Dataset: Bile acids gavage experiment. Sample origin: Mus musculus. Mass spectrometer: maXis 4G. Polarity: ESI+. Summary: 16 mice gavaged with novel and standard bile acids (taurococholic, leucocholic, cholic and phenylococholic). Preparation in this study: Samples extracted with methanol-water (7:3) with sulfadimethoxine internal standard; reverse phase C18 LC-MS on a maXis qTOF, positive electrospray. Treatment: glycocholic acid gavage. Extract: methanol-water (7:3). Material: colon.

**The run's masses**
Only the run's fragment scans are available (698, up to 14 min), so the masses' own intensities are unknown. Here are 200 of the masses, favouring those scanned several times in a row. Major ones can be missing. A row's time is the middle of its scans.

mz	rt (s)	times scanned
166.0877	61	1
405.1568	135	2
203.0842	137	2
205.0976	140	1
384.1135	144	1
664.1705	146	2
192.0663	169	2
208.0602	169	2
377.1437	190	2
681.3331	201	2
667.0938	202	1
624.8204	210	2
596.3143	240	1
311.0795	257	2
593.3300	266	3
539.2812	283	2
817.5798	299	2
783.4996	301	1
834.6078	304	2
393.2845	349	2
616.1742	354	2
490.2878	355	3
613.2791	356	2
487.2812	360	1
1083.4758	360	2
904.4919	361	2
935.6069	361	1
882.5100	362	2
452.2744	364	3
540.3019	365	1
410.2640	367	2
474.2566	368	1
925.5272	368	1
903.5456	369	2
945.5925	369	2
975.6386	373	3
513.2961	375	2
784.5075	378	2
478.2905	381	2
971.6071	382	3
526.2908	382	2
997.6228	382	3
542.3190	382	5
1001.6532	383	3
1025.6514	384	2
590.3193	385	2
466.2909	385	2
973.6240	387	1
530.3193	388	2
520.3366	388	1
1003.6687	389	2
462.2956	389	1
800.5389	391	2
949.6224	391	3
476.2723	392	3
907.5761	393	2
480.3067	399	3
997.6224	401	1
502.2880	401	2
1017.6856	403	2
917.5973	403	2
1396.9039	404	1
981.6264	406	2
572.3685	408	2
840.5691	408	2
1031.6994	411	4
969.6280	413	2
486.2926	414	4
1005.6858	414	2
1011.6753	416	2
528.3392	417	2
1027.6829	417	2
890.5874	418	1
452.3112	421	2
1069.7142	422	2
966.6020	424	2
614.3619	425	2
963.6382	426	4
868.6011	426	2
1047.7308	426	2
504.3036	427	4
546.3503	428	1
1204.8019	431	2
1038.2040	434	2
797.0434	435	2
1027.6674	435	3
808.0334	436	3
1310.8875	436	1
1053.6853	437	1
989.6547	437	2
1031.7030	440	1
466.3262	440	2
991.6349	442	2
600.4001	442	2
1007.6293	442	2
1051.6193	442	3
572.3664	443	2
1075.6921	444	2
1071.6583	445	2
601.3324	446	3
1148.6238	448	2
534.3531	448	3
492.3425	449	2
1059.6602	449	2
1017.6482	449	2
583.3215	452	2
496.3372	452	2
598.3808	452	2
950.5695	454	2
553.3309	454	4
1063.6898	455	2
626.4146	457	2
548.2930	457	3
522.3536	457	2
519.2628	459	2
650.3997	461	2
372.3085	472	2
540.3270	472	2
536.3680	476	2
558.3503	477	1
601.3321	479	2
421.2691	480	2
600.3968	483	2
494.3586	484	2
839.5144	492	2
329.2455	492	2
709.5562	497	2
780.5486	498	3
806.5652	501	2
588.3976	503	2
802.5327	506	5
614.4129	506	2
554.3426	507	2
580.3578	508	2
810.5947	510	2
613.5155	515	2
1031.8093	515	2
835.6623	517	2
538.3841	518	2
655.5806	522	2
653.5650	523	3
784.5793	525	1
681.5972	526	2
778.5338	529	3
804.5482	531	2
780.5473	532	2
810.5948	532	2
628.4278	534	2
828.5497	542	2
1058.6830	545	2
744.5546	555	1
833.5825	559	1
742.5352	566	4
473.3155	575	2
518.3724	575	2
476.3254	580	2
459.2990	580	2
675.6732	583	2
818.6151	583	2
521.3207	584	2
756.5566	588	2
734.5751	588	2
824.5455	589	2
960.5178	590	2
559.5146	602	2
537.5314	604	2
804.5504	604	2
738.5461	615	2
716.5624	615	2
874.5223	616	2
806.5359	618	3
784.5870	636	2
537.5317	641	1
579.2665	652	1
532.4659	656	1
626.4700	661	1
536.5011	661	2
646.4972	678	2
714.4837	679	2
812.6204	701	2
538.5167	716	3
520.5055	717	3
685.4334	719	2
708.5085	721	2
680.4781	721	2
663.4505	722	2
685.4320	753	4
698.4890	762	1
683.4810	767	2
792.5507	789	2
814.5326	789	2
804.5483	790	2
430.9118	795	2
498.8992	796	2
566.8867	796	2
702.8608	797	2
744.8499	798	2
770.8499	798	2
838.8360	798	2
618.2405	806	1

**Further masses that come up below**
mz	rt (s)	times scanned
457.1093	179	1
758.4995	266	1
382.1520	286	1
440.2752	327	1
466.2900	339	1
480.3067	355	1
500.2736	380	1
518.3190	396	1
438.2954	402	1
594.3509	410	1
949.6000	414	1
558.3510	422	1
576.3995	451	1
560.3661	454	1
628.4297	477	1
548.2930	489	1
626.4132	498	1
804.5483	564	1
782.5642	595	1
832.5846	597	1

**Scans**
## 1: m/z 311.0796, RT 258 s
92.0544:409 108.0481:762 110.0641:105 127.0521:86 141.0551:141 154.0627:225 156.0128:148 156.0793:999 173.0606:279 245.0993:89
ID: Putatively Sulfadimethoxine (C12H14N4O4S, [M+H]+): COc1cc(NS(=O)(=O)c2ccc(N)cc2)nc(OC)n1 Could also be Sulfadoxine (COc1ncnc(NS(=O)(=O)c2ccc(N)cc2)c1OC). Belongs to Benzenoids > Benzene and substituted derivatives.
Peak assignments:
- 108.0481 C3H10NOS+
- 141.0551 C7H9O3+
- 154.0627 C8H10O3+•
- 156.0793 C11H10N+

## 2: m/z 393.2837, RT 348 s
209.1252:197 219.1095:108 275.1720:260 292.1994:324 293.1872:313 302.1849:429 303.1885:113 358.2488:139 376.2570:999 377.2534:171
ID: [M+NH4]+ of C21H33N3O3; best candidate, uncertain: CC(C)(C)C(=O)Nc1cc(NC(=O)C(C)(C)C)cc(NC(=O)C(C)(C)C)c1. Class: Benzene and substituted derivatives.
Peak assignments:
- 293.1872 C19H23N3+•
- 358.2488 C21H32N3O2+
- 376.2570 C21H34N3O3+
- 377.2534 C20H33N4O3+
Ranked candidates for C21H33N3O3 [M+NH4]+:
- CC(C)(C)C(=O)Nc1cc(NC(=O)C(C)(C)C)cc(NC(=O)C(C)(C)C)c1 (0.63)
- N-[3,5-bis(2-methylbutanoylamino)phenyl]-2-methylbutanamide, CCC(C)C(=O)Nc1cc(NC(=O)C(C)CC)cc(NC(=O)C(C)CC)c1 (0.05)
- none of these (0.32)

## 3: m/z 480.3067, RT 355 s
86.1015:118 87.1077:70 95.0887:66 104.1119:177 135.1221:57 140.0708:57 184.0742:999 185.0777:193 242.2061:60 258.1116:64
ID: A weak lead: LPC 15:1, C23H46NO7P, [M+H]+. A better scan would help confirm this.
Peak assignments:
- 140.0708 C7H10NO2+

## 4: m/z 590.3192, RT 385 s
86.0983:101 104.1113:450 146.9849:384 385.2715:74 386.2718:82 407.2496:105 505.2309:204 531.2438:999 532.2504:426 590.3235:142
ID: A weak lead: LPC 22:6, C30H50NO7P, [M+Na]+. A better scan would help confirm this.
Peak assignments:
- 505.2309 C25H39NaO7P+
- 531.2438 C27H41NaO7P+
- 590.3235 precursor

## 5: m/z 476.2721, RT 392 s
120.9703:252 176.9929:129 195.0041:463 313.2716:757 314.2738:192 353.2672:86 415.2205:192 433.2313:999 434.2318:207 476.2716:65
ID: Tentative: LPE 16:0 (C21H44NO7P, [M+Na]+). Branching and the place of the chain on the backbone are not determined.
Peak assignments:
- 313.2716 C19H37O3+
- 415.2205 C19H37NaO6P+
- 433.2313 C19H39NaO7P+
- 476.2716 precursor

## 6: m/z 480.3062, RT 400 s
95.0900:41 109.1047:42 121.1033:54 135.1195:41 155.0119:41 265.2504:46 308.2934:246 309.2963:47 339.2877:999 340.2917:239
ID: lysophosphatidylethanolamine; LPE 18:1; C23H46NO7P; [M+H]+. The chain is known only by its carbons and double bonds.
Peak assignments:
- 308.2934 C20H38NO+
- 339.2877 C21H39O3+

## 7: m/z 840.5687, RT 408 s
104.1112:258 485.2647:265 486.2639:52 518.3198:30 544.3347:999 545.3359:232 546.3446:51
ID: A weak lead: PC 36:2;O2, C44H84NO10P, [M+Na]+. This ion alone may not settle the call.
Peak assignments:
- 544.3347 C26H52NNaO7P+

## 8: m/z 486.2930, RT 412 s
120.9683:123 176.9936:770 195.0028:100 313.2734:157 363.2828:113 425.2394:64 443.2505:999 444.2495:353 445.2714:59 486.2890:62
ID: Likely the lipid LPE O-18:2 (C23H46NO6P, [M+Na]+).
Peak assignments:
- 120.9683 C2H2O4P+
- 195.0028 C3H9NaO6P+
- 313.2734 C19H37O3+
- 425.2394 C21H39NaO5P+
- 443.2505 C21H41NaO6P+
- 445.2714 C23H42O6P+
- 486.2890 precursor

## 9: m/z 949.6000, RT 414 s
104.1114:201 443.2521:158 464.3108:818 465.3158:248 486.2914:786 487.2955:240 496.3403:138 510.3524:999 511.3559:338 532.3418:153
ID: A weak lead: LPE O-18:2, C23H46NO6P, [2M+Na]+. This ion alone may not settle the call.

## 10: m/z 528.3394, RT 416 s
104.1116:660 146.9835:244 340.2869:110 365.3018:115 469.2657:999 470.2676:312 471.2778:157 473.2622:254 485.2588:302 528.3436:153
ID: A weak lead: LPC O-18:2, C26H52NO6P, [M+Na]+.

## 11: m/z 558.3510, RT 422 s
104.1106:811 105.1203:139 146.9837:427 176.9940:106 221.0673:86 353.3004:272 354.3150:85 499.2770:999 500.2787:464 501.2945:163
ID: Likely the lipid LPC 19:1 (C27H54NO7P, [M+Na]+).
Peak assignments:
- 146.9837 C4H4O4P+
- 353.3004 C20H42NaO3+
- 354.3150 C25H40N+
- 499.2770 C24H45NaO7P+
- 501.2945 C24H47NaO7P+

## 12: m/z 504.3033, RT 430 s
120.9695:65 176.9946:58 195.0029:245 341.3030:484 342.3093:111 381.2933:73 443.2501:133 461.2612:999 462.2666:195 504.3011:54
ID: Lipid LPE 18:0 (C23H48NO7P, [M+Na]+), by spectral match.
Peak assignments:
- 195.0029 C3H9NaO6P+
- 341.3030 C21H41O3+
- 443.2501 C21H41NaO6P+
- 461.2612 C21H43NaO7P+
- 504.3011 precursor

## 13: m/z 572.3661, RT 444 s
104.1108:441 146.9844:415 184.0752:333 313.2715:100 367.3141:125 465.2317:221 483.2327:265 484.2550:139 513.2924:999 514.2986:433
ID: Likely the lipid LPC 20:1 (C28H56NO7P, [M+Na]+). A better scan would help confirm this.
Peak assignments:
- 146.9844 C4H4O4P+
- 313.2715 C19H37O3+
- 513.2924 C25H47NaO7P+

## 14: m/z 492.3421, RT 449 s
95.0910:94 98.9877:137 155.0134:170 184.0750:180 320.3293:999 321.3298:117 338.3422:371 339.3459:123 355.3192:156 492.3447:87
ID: Likely the lipid LPE O-20:2 (C25H50NO6P, [M+H]+).
Peak assignments:
- 320.3293 C22H42N+
- 338.3422 C22H44NO+
- 355.3192 C22H43O3+
- 492.3447 precursor

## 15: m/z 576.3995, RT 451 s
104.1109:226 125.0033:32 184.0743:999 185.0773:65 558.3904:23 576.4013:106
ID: Likely the lipid LPC 22:2 or its isomer PC O-22:2 (C30H58NO7P, [M+H]+).

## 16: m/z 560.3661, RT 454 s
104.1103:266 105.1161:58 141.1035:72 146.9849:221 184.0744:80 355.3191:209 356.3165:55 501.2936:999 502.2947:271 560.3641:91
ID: A weak lead: LPC 19:0, C27H56NO7P, [M+Na]+.
Peak assignments:
- 355.3191 C22H43O3+
- 356.3165 C21H42NO3+
- 501.2936 C24H47NaO7P+
- 560.3641 precursor

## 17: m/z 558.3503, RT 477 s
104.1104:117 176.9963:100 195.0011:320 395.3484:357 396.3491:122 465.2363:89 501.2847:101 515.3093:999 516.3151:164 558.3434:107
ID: Likely the lipid LPE 22:1 (C27H54NO7P, [M+Na]+).
Peak assignments:
- 395.3484 C23H48NaO3+
- 515.3093 C25H49NaO7P+

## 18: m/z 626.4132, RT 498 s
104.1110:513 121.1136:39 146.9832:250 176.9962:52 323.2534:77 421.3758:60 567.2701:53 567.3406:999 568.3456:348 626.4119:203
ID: A weak lead: LPC 24:2, C32H62NO7P, [M+Na]+.
Peak assignments:
- 146.9832 C4H4O4P+
- 323.2534 C18H36NaO3+
- 567.3406 C29H53NaO7P+
- 626.4119 precursor

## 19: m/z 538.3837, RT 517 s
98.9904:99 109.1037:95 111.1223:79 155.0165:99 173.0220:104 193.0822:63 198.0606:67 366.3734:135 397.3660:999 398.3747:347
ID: [M+H]+ of LPE 22:0, C27H56NO7P (rule-based lipid annotation).
Peak assignments:
- 366.3734 C24H48NO+
- 397.3660 C25H49O3+

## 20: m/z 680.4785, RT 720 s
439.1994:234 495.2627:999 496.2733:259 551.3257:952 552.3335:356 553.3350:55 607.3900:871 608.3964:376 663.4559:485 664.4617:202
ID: [M+NH4]+ of C42H63O4P, probably Tris(2,4-di-tert-butylphenyl)phosphate, CC(C)(C)c1ccc(OP(=O)(Oc2ccc(C(C)(C)C)cc2C(C)(C)C)Oc2ccc(C(C)(C)C)cc2C(C)(C)C)c(C(C)(C)C)c1. Class: Organic phosphoric acids and derivatives.
Peak assignments:
- 495.2627 C30H40O4P+
- 496.2733 C30H41O4P+•
- 551.3257 C34H48O4P+
- 552.3335 C34H49O4P+•
- 607.3900 C38H56O4P+
- 608.3964 C38H57O4P+•
Ranked candidates for C42H63O4P [M+NH4]+:
- Tris(2,4-di-tert-butylphenyl)phosphate, CC(C)(C)c1ccc(OP(=O)(Oc2ccc(C(C)(C)C)cc2C(C)(C)C)Oc2ccc(C(C)(C)C)cc2C(C)(C)C)c(C(C)(C)C)c1 (0.83)
- none of these (0.17)

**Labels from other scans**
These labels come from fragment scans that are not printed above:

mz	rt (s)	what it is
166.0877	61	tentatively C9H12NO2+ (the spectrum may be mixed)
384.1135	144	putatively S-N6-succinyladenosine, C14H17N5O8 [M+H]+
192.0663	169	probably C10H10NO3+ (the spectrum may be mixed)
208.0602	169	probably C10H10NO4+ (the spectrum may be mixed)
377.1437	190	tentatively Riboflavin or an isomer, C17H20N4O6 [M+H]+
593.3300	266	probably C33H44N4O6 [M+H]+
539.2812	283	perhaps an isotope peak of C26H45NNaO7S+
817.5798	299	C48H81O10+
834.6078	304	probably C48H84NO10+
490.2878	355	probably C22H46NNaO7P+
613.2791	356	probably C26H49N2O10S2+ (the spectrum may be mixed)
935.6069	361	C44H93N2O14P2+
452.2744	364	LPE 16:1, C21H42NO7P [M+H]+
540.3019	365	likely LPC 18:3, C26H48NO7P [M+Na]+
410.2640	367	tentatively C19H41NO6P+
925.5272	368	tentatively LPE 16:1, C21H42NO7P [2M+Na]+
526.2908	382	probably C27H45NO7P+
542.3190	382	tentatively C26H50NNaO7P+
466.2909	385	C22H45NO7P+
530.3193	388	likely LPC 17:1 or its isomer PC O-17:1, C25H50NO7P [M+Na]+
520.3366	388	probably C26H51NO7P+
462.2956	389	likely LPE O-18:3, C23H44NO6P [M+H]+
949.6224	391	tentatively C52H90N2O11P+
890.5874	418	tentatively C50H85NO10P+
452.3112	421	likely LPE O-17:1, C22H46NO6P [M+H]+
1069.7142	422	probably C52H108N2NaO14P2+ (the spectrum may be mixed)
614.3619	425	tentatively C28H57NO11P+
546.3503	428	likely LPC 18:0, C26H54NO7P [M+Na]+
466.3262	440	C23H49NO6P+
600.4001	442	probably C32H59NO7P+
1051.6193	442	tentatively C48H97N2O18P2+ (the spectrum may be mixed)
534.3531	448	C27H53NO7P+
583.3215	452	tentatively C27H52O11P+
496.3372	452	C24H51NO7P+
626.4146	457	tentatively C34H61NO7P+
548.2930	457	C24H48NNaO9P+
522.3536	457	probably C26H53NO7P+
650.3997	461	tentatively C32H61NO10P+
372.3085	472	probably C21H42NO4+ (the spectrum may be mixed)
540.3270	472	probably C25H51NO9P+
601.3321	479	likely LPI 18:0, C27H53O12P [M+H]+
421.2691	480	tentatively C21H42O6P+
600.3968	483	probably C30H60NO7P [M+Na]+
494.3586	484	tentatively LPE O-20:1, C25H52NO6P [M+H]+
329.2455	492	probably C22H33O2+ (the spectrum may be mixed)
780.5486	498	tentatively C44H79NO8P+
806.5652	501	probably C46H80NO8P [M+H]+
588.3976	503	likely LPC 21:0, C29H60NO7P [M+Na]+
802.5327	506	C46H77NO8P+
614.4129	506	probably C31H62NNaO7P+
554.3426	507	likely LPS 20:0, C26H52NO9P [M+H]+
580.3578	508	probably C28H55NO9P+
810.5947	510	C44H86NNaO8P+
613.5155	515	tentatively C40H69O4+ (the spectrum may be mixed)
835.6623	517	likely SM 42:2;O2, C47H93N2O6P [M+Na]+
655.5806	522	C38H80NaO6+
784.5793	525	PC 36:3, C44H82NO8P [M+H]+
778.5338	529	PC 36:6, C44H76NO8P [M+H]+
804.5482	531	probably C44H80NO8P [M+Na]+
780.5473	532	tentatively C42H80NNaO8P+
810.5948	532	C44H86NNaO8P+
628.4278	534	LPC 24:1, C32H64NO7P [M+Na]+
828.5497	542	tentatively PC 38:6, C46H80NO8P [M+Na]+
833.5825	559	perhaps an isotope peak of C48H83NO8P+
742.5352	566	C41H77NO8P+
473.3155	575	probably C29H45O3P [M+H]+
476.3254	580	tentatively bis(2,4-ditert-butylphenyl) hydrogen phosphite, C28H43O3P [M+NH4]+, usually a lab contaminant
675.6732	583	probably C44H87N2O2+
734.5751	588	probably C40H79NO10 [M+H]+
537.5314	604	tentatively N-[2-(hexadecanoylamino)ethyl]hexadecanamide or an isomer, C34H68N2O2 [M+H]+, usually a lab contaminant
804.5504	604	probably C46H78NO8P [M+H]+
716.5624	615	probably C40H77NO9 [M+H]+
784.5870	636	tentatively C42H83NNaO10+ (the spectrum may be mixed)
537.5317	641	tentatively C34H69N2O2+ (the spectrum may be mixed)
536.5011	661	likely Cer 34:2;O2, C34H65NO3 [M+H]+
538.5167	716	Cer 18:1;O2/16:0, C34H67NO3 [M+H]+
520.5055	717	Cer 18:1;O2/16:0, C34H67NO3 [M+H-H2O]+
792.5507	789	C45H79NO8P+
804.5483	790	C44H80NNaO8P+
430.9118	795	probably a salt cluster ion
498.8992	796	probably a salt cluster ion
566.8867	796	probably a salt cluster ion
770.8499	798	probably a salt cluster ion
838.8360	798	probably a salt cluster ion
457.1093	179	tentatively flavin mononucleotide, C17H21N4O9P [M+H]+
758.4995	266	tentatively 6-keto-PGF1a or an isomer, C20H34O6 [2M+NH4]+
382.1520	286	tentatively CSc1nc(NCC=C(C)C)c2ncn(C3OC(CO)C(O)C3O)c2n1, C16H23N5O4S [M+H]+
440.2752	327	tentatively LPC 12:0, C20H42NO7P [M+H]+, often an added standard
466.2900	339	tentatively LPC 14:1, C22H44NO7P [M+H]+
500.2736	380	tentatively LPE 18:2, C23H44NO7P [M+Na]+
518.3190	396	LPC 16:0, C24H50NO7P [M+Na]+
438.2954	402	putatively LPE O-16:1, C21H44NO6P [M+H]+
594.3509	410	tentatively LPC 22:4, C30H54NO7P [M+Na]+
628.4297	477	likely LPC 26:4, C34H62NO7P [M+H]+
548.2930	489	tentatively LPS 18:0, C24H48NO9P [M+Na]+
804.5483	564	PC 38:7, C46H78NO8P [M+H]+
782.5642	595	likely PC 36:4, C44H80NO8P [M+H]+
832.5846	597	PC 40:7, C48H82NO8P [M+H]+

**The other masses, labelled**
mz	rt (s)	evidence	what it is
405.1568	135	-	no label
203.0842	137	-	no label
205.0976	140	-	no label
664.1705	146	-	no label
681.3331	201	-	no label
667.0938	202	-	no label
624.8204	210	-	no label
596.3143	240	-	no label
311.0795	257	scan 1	putatively Sulfadimethoxine or an isomer, C12H14N4O4S [M+H]+, often an added standard
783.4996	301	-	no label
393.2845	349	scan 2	tentatively CC(C)(C)C(=O)Nc1cc(NC(=O)C(C)(C)C)cc(NC(=O)C(C)(C)C)c1, C21H33N3O3 [M+NH4]+, usually a lab contaminant
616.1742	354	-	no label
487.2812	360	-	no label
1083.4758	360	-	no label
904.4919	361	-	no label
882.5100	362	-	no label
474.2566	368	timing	probably [M+Na]+ of the molecule that gives 452.2744 (LPE 16:1)
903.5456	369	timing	probably [2M+H]+ of the molecule that gives 925.5272 (tentatively LPE 16:1)
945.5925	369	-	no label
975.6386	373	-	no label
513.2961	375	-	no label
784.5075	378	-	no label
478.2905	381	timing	probably [M+H]+ of the molecule that gives 500.2736 (tentatively LPE 18:2)
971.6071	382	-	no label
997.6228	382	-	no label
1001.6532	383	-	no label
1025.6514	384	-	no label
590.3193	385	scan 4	tentatively LPC 22:6, C30H50NO7P [M+Na]+
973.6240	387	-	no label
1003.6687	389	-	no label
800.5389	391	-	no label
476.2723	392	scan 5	tentatively LPE 16:0 or an isomer, C21H44NO7P [M+Na]+
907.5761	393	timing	probably [2M+H]+ of the molecule that gives 476.2723 (tentatively LPE 16:0 or an isomer)
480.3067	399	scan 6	LPE 18:1, C23H46NO7P [M+H]+
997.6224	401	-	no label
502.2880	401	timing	probably [M+Na]+ of the molecule that gives 480.3067 (LPE 18:1)
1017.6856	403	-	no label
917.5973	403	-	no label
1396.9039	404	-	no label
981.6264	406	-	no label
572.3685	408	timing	probably [M+H]+ of the molecule that gives 594.3509 (tentatively LPC 22:4)
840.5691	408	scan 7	tentatively PC 36:2;O2, C44H84NO10P [M+Na]+
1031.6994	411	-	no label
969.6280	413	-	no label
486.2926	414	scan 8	likely LPE O-18:2, C23H46NO6P [M+Na]+
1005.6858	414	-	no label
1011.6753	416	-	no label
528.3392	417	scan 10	tentatively LPC O-18:2, C26H52NO6P [M+Na]+
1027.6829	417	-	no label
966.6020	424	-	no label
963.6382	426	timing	probably [2M+H]+ of the molecule that gives 504.3036 (putatively LPE 18:0)
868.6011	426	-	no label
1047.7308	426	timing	probably [2M+H]+ of the molecule that gives 546.3503 (likely LPC 18:0)
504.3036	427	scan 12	putatively LPE 18:0, C23H48NO7P [M+Na]+
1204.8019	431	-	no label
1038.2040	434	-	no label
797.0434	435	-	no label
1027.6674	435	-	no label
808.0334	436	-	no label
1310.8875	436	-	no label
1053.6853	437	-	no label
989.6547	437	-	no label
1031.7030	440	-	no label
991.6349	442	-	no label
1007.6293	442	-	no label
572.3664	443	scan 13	likely LPC 20:1, C28H56NO7P [M+Na]+
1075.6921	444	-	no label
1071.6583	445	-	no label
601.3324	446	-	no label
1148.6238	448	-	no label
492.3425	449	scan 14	likely LPE O-20:2, C25H50NO6P [M+H]+
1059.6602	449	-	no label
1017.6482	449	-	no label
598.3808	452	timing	probably [M+Na]+ of the molecule that gives 576.3995 (likely LPC 22:2 or its isomer PC O-22:2)
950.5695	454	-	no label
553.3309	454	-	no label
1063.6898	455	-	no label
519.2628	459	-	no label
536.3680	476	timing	probably [M+H]+ of the molecule that gives 558.3503 (likely LPE 22:1)
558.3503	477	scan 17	likely LPE 22:1, C27H54NO7P [M+Na]+
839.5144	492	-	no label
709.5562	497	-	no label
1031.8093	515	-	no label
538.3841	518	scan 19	LPE 22:0, C27H56NO7P [M+H]+
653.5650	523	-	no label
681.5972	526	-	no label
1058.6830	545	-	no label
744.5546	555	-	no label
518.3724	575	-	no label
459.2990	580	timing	probably [M+H]+ of the molecule that gives 476.3254 (C28H43O3P), usually a lab contaminant
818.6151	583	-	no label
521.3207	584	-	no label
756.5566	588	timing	probably [M+Na]+ of the molecule that gives 734.5751 (C40H79NO10)
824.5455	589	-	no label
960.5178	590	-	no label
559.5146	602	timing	probably [M+Na]+ of the molecule that gives 537.5314 (tentatively N-[2-(hexadecanoylamino)ethyl]hexadecanamide or an isomer), usually a lab contaminant
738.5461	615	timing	probably [M+Na]+ of the molecule that gives 716.5624 (C40H77NO9)
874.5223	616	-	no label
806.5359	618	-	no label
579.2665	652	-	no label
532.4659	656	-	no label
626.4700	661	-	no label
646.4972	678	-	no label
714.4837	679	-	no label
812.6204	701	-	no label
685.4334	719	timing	probably [M+Na]+ of the molecule that gives 680.4781 (likely Tris(2,4-di-tert-butylphenyl)phosphate), usually a lab contaminant
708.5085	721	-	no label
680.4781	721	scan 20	likely Tris(2,4-di-tert-butylphenyl)phosphate, C42H63O4P [M+NH4]+, usually a lab contaminant
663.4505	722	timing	probably [M+H]+ of the molecule that gives 680.4781 (likely Tris(2,4-di-tert-butylphenyl)phosphate), usually a lab contaminant
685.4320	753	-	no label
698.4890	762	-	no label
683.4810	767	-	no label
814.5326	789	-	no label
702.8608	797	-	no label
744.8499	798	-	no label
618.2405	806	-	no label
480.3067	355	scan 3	tentatively LPC 15:1, C23H46NO7P [M+H]+
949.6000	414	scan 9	tentatively LPE O-18:2, C23H46NO6P [2M+Na]+
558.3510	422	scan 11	likely LPC 19:1, C27H54NO7P [M+Na]+
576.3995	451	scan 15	likely LPC 22:2 or its isomer PC O-22:2, C30H58NO7P [M+H]+
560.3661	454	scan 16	tentatively LPC 19:0, C27H56NO7P [M+Na]+
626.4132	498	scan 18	tentatively LPC 24:2, C32H62NO7P [M+Na]+

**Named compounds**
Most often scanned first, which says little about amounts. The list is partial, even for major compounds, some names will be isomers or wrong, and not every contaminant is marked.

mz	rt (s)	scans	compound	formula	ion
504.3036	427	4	putatively LPE 18:0	C23H48NO7P	[M+Na]+
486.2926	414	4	likely LPE O-18:2	C23H46NO6P	[M+Na]+
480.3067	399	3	LPE 18:1	C23H46NO7P	[M+H]+
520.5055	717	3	Cer 18:1;O2/16:0	C34H67NO3	[M+H-H2O]+
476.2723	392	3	tentatively LPE 16:0 or an isomer	C21H44NO7P	[M+Na]+
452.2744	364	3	LPE 16:1	C21H42NO7P	[M+H]+
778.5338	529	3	PC 36:6	C44H76NO8P	[M+H]+
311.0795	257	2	putatively Sulfadimethoxine or an isomer, often an added standard	C12H14N4O4S	[M+H]+
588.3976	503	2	likely LPC 21:0	C29H60NO7P	[M+Na]+
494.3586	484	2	tentatively LPE O-20:1	C25H52NO6P	[M+H]+
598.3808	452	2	likely LPC 22:2 or its isomer PC O-22:2	C30H58NO7P	probably [M+Na]+
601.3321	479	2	likely LPI 18:0	C27H53O12P	[M+H]+
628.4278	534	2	LPC 24:1	C32H64NO7P	[M+Na]+
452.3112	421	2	likely LPE O-17:1	C22H46NO6P	[M+H]+
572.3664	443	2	likely LPC 20:1	C28H56NO7P	[M+Na]+
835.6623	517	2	likely SM 42:2;O2	C47H93N2O6P	[M+Na]+
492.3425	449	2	likely LPE O-20:2	C25H50NO6P	[M+H]+
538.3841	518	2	LPE 22:0	C27H56NO7P	[M+H]+
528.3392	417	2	tentatively LPC O-18:2	C26H52NO6P	[M+Na]+
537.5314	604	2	tentatively N-[2-(hexadecanoylamino)ethyl]hexadecanamide or an isomer, usually a lab contaminant	C34H68N2O2	[M+H]+
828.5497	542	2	tentatively PC 38:6	C46H80NO8P	[M+Na]+
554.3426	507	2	likely LPS 20:0	C26H52NO9P	[M+H]+
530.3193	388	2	likely LPC 17:1 or its isomer PC O-17:1	C25H50NO7P	[M+Na]+
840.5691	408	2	tentatively PC 36:2;O2	C44H84NO10P	[M+Na]+
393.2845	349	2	tentatively CC(C)(C)C(=O)Nc1cc(NC(=O)C(C)(C)C)cc(NC(=O)C(C)(C)C)c1, usually a lab contaminant	C21H33N3O3	[M+NH4]+
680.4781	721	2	likely Tris(2,4-di-tert-butylphenyl)phosphate, usually a lab contaminant	C42H63O4P	[M+NH4]+
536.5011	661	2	likely Cer 34:2;O2	C34H65NO3	[M+H]+
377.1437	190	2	tentatively Riboflavin or an isomer	C17H20N4O6	[M+H]+
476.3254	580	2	tentatively bis(2,4-ditert-butylphenyl) hydrogen phosphite, usually a lab contaminant	C28H43O3P	[M+NH4]+
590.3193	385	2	tentatively LPC 22:6	C30H50NO7P	[M+Na]+
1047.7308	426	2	likely LPC 18:0	C26H54NO7P	probably [2M+H]+
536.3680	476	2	likely LPE 22:1	C27H54NO7P	probably [M+H]+
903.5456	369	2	tentatively LPE 16:1	C21H42NO7P	probably [2M+H]+
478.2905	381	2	tentatively LPE 18:2	C23H44NO7P	probably [M+H]+
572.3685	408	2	tentatively LPC 22:4	C30H54NO7P	probably [M+H]+
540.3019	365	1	likely LPC 18:3	C26H48NO7P	[M+Na]+
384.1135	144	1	putatively S-N6-succinyladenosine	C14H17N5O8	[M+H]+
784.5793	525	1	PC 36:3	C44H82NO8P	[M+H]+
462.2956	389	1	likely LPE O-18:3	C23H44NO6P	[M+H]+
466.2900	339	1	tentatively LPC 14:1	C22H44NO7P	[M+H]+
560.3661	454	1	tentatively LPC 19:0	C27H56NO7P	[M+Na]+
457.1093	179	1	tentatively flavin mononucleotide	C17H21N4O9P	[M+H]+
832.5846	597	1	PC 40:7	C48H82NO8P	[M+H]+
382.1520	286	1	tentatively CSc1nc(NCC=C(C)C)c2ncn(C3OC(CO)C(O)C3O)c2n1	C16H23N5O4S	[M+H]+
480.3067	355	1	tentatively LPC 15:1	C23H46NO7P	[M+H]+
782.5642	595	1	likely PC 36:4	C44H80NO8P	[M+H]+
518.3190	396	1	LPC 16:0	C24H50NO7P	[M+Na]+
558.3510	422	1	likely LPC 19:1	C27H54NO7P	[M+Na]+
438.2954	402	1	putatively LPE O-16:1	C21H44NO6P	[M+H]+
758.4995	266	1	tentatively 6-keto-PGF1a or an isomer	C20H34O6	[2M+NH4]+
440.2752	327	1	tentatively LPC 12:0, often an added standard	C20H42NO7P	[M+H]+
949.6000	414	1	tentatively LPE O-18:2	C23H46NO6P	[2M+Na]+
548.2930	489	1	tentatively LPS 18:0	C24H48NO9P	[M+Na]+
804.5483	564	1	PC 38:7	C46H78NO8P	[M+H]+
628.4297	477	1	likely LPC 26:4	C34H62NO7P	[M+H]+
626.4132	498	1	tentatively LPC 24:2	C32H62NO7P	[M+Na]+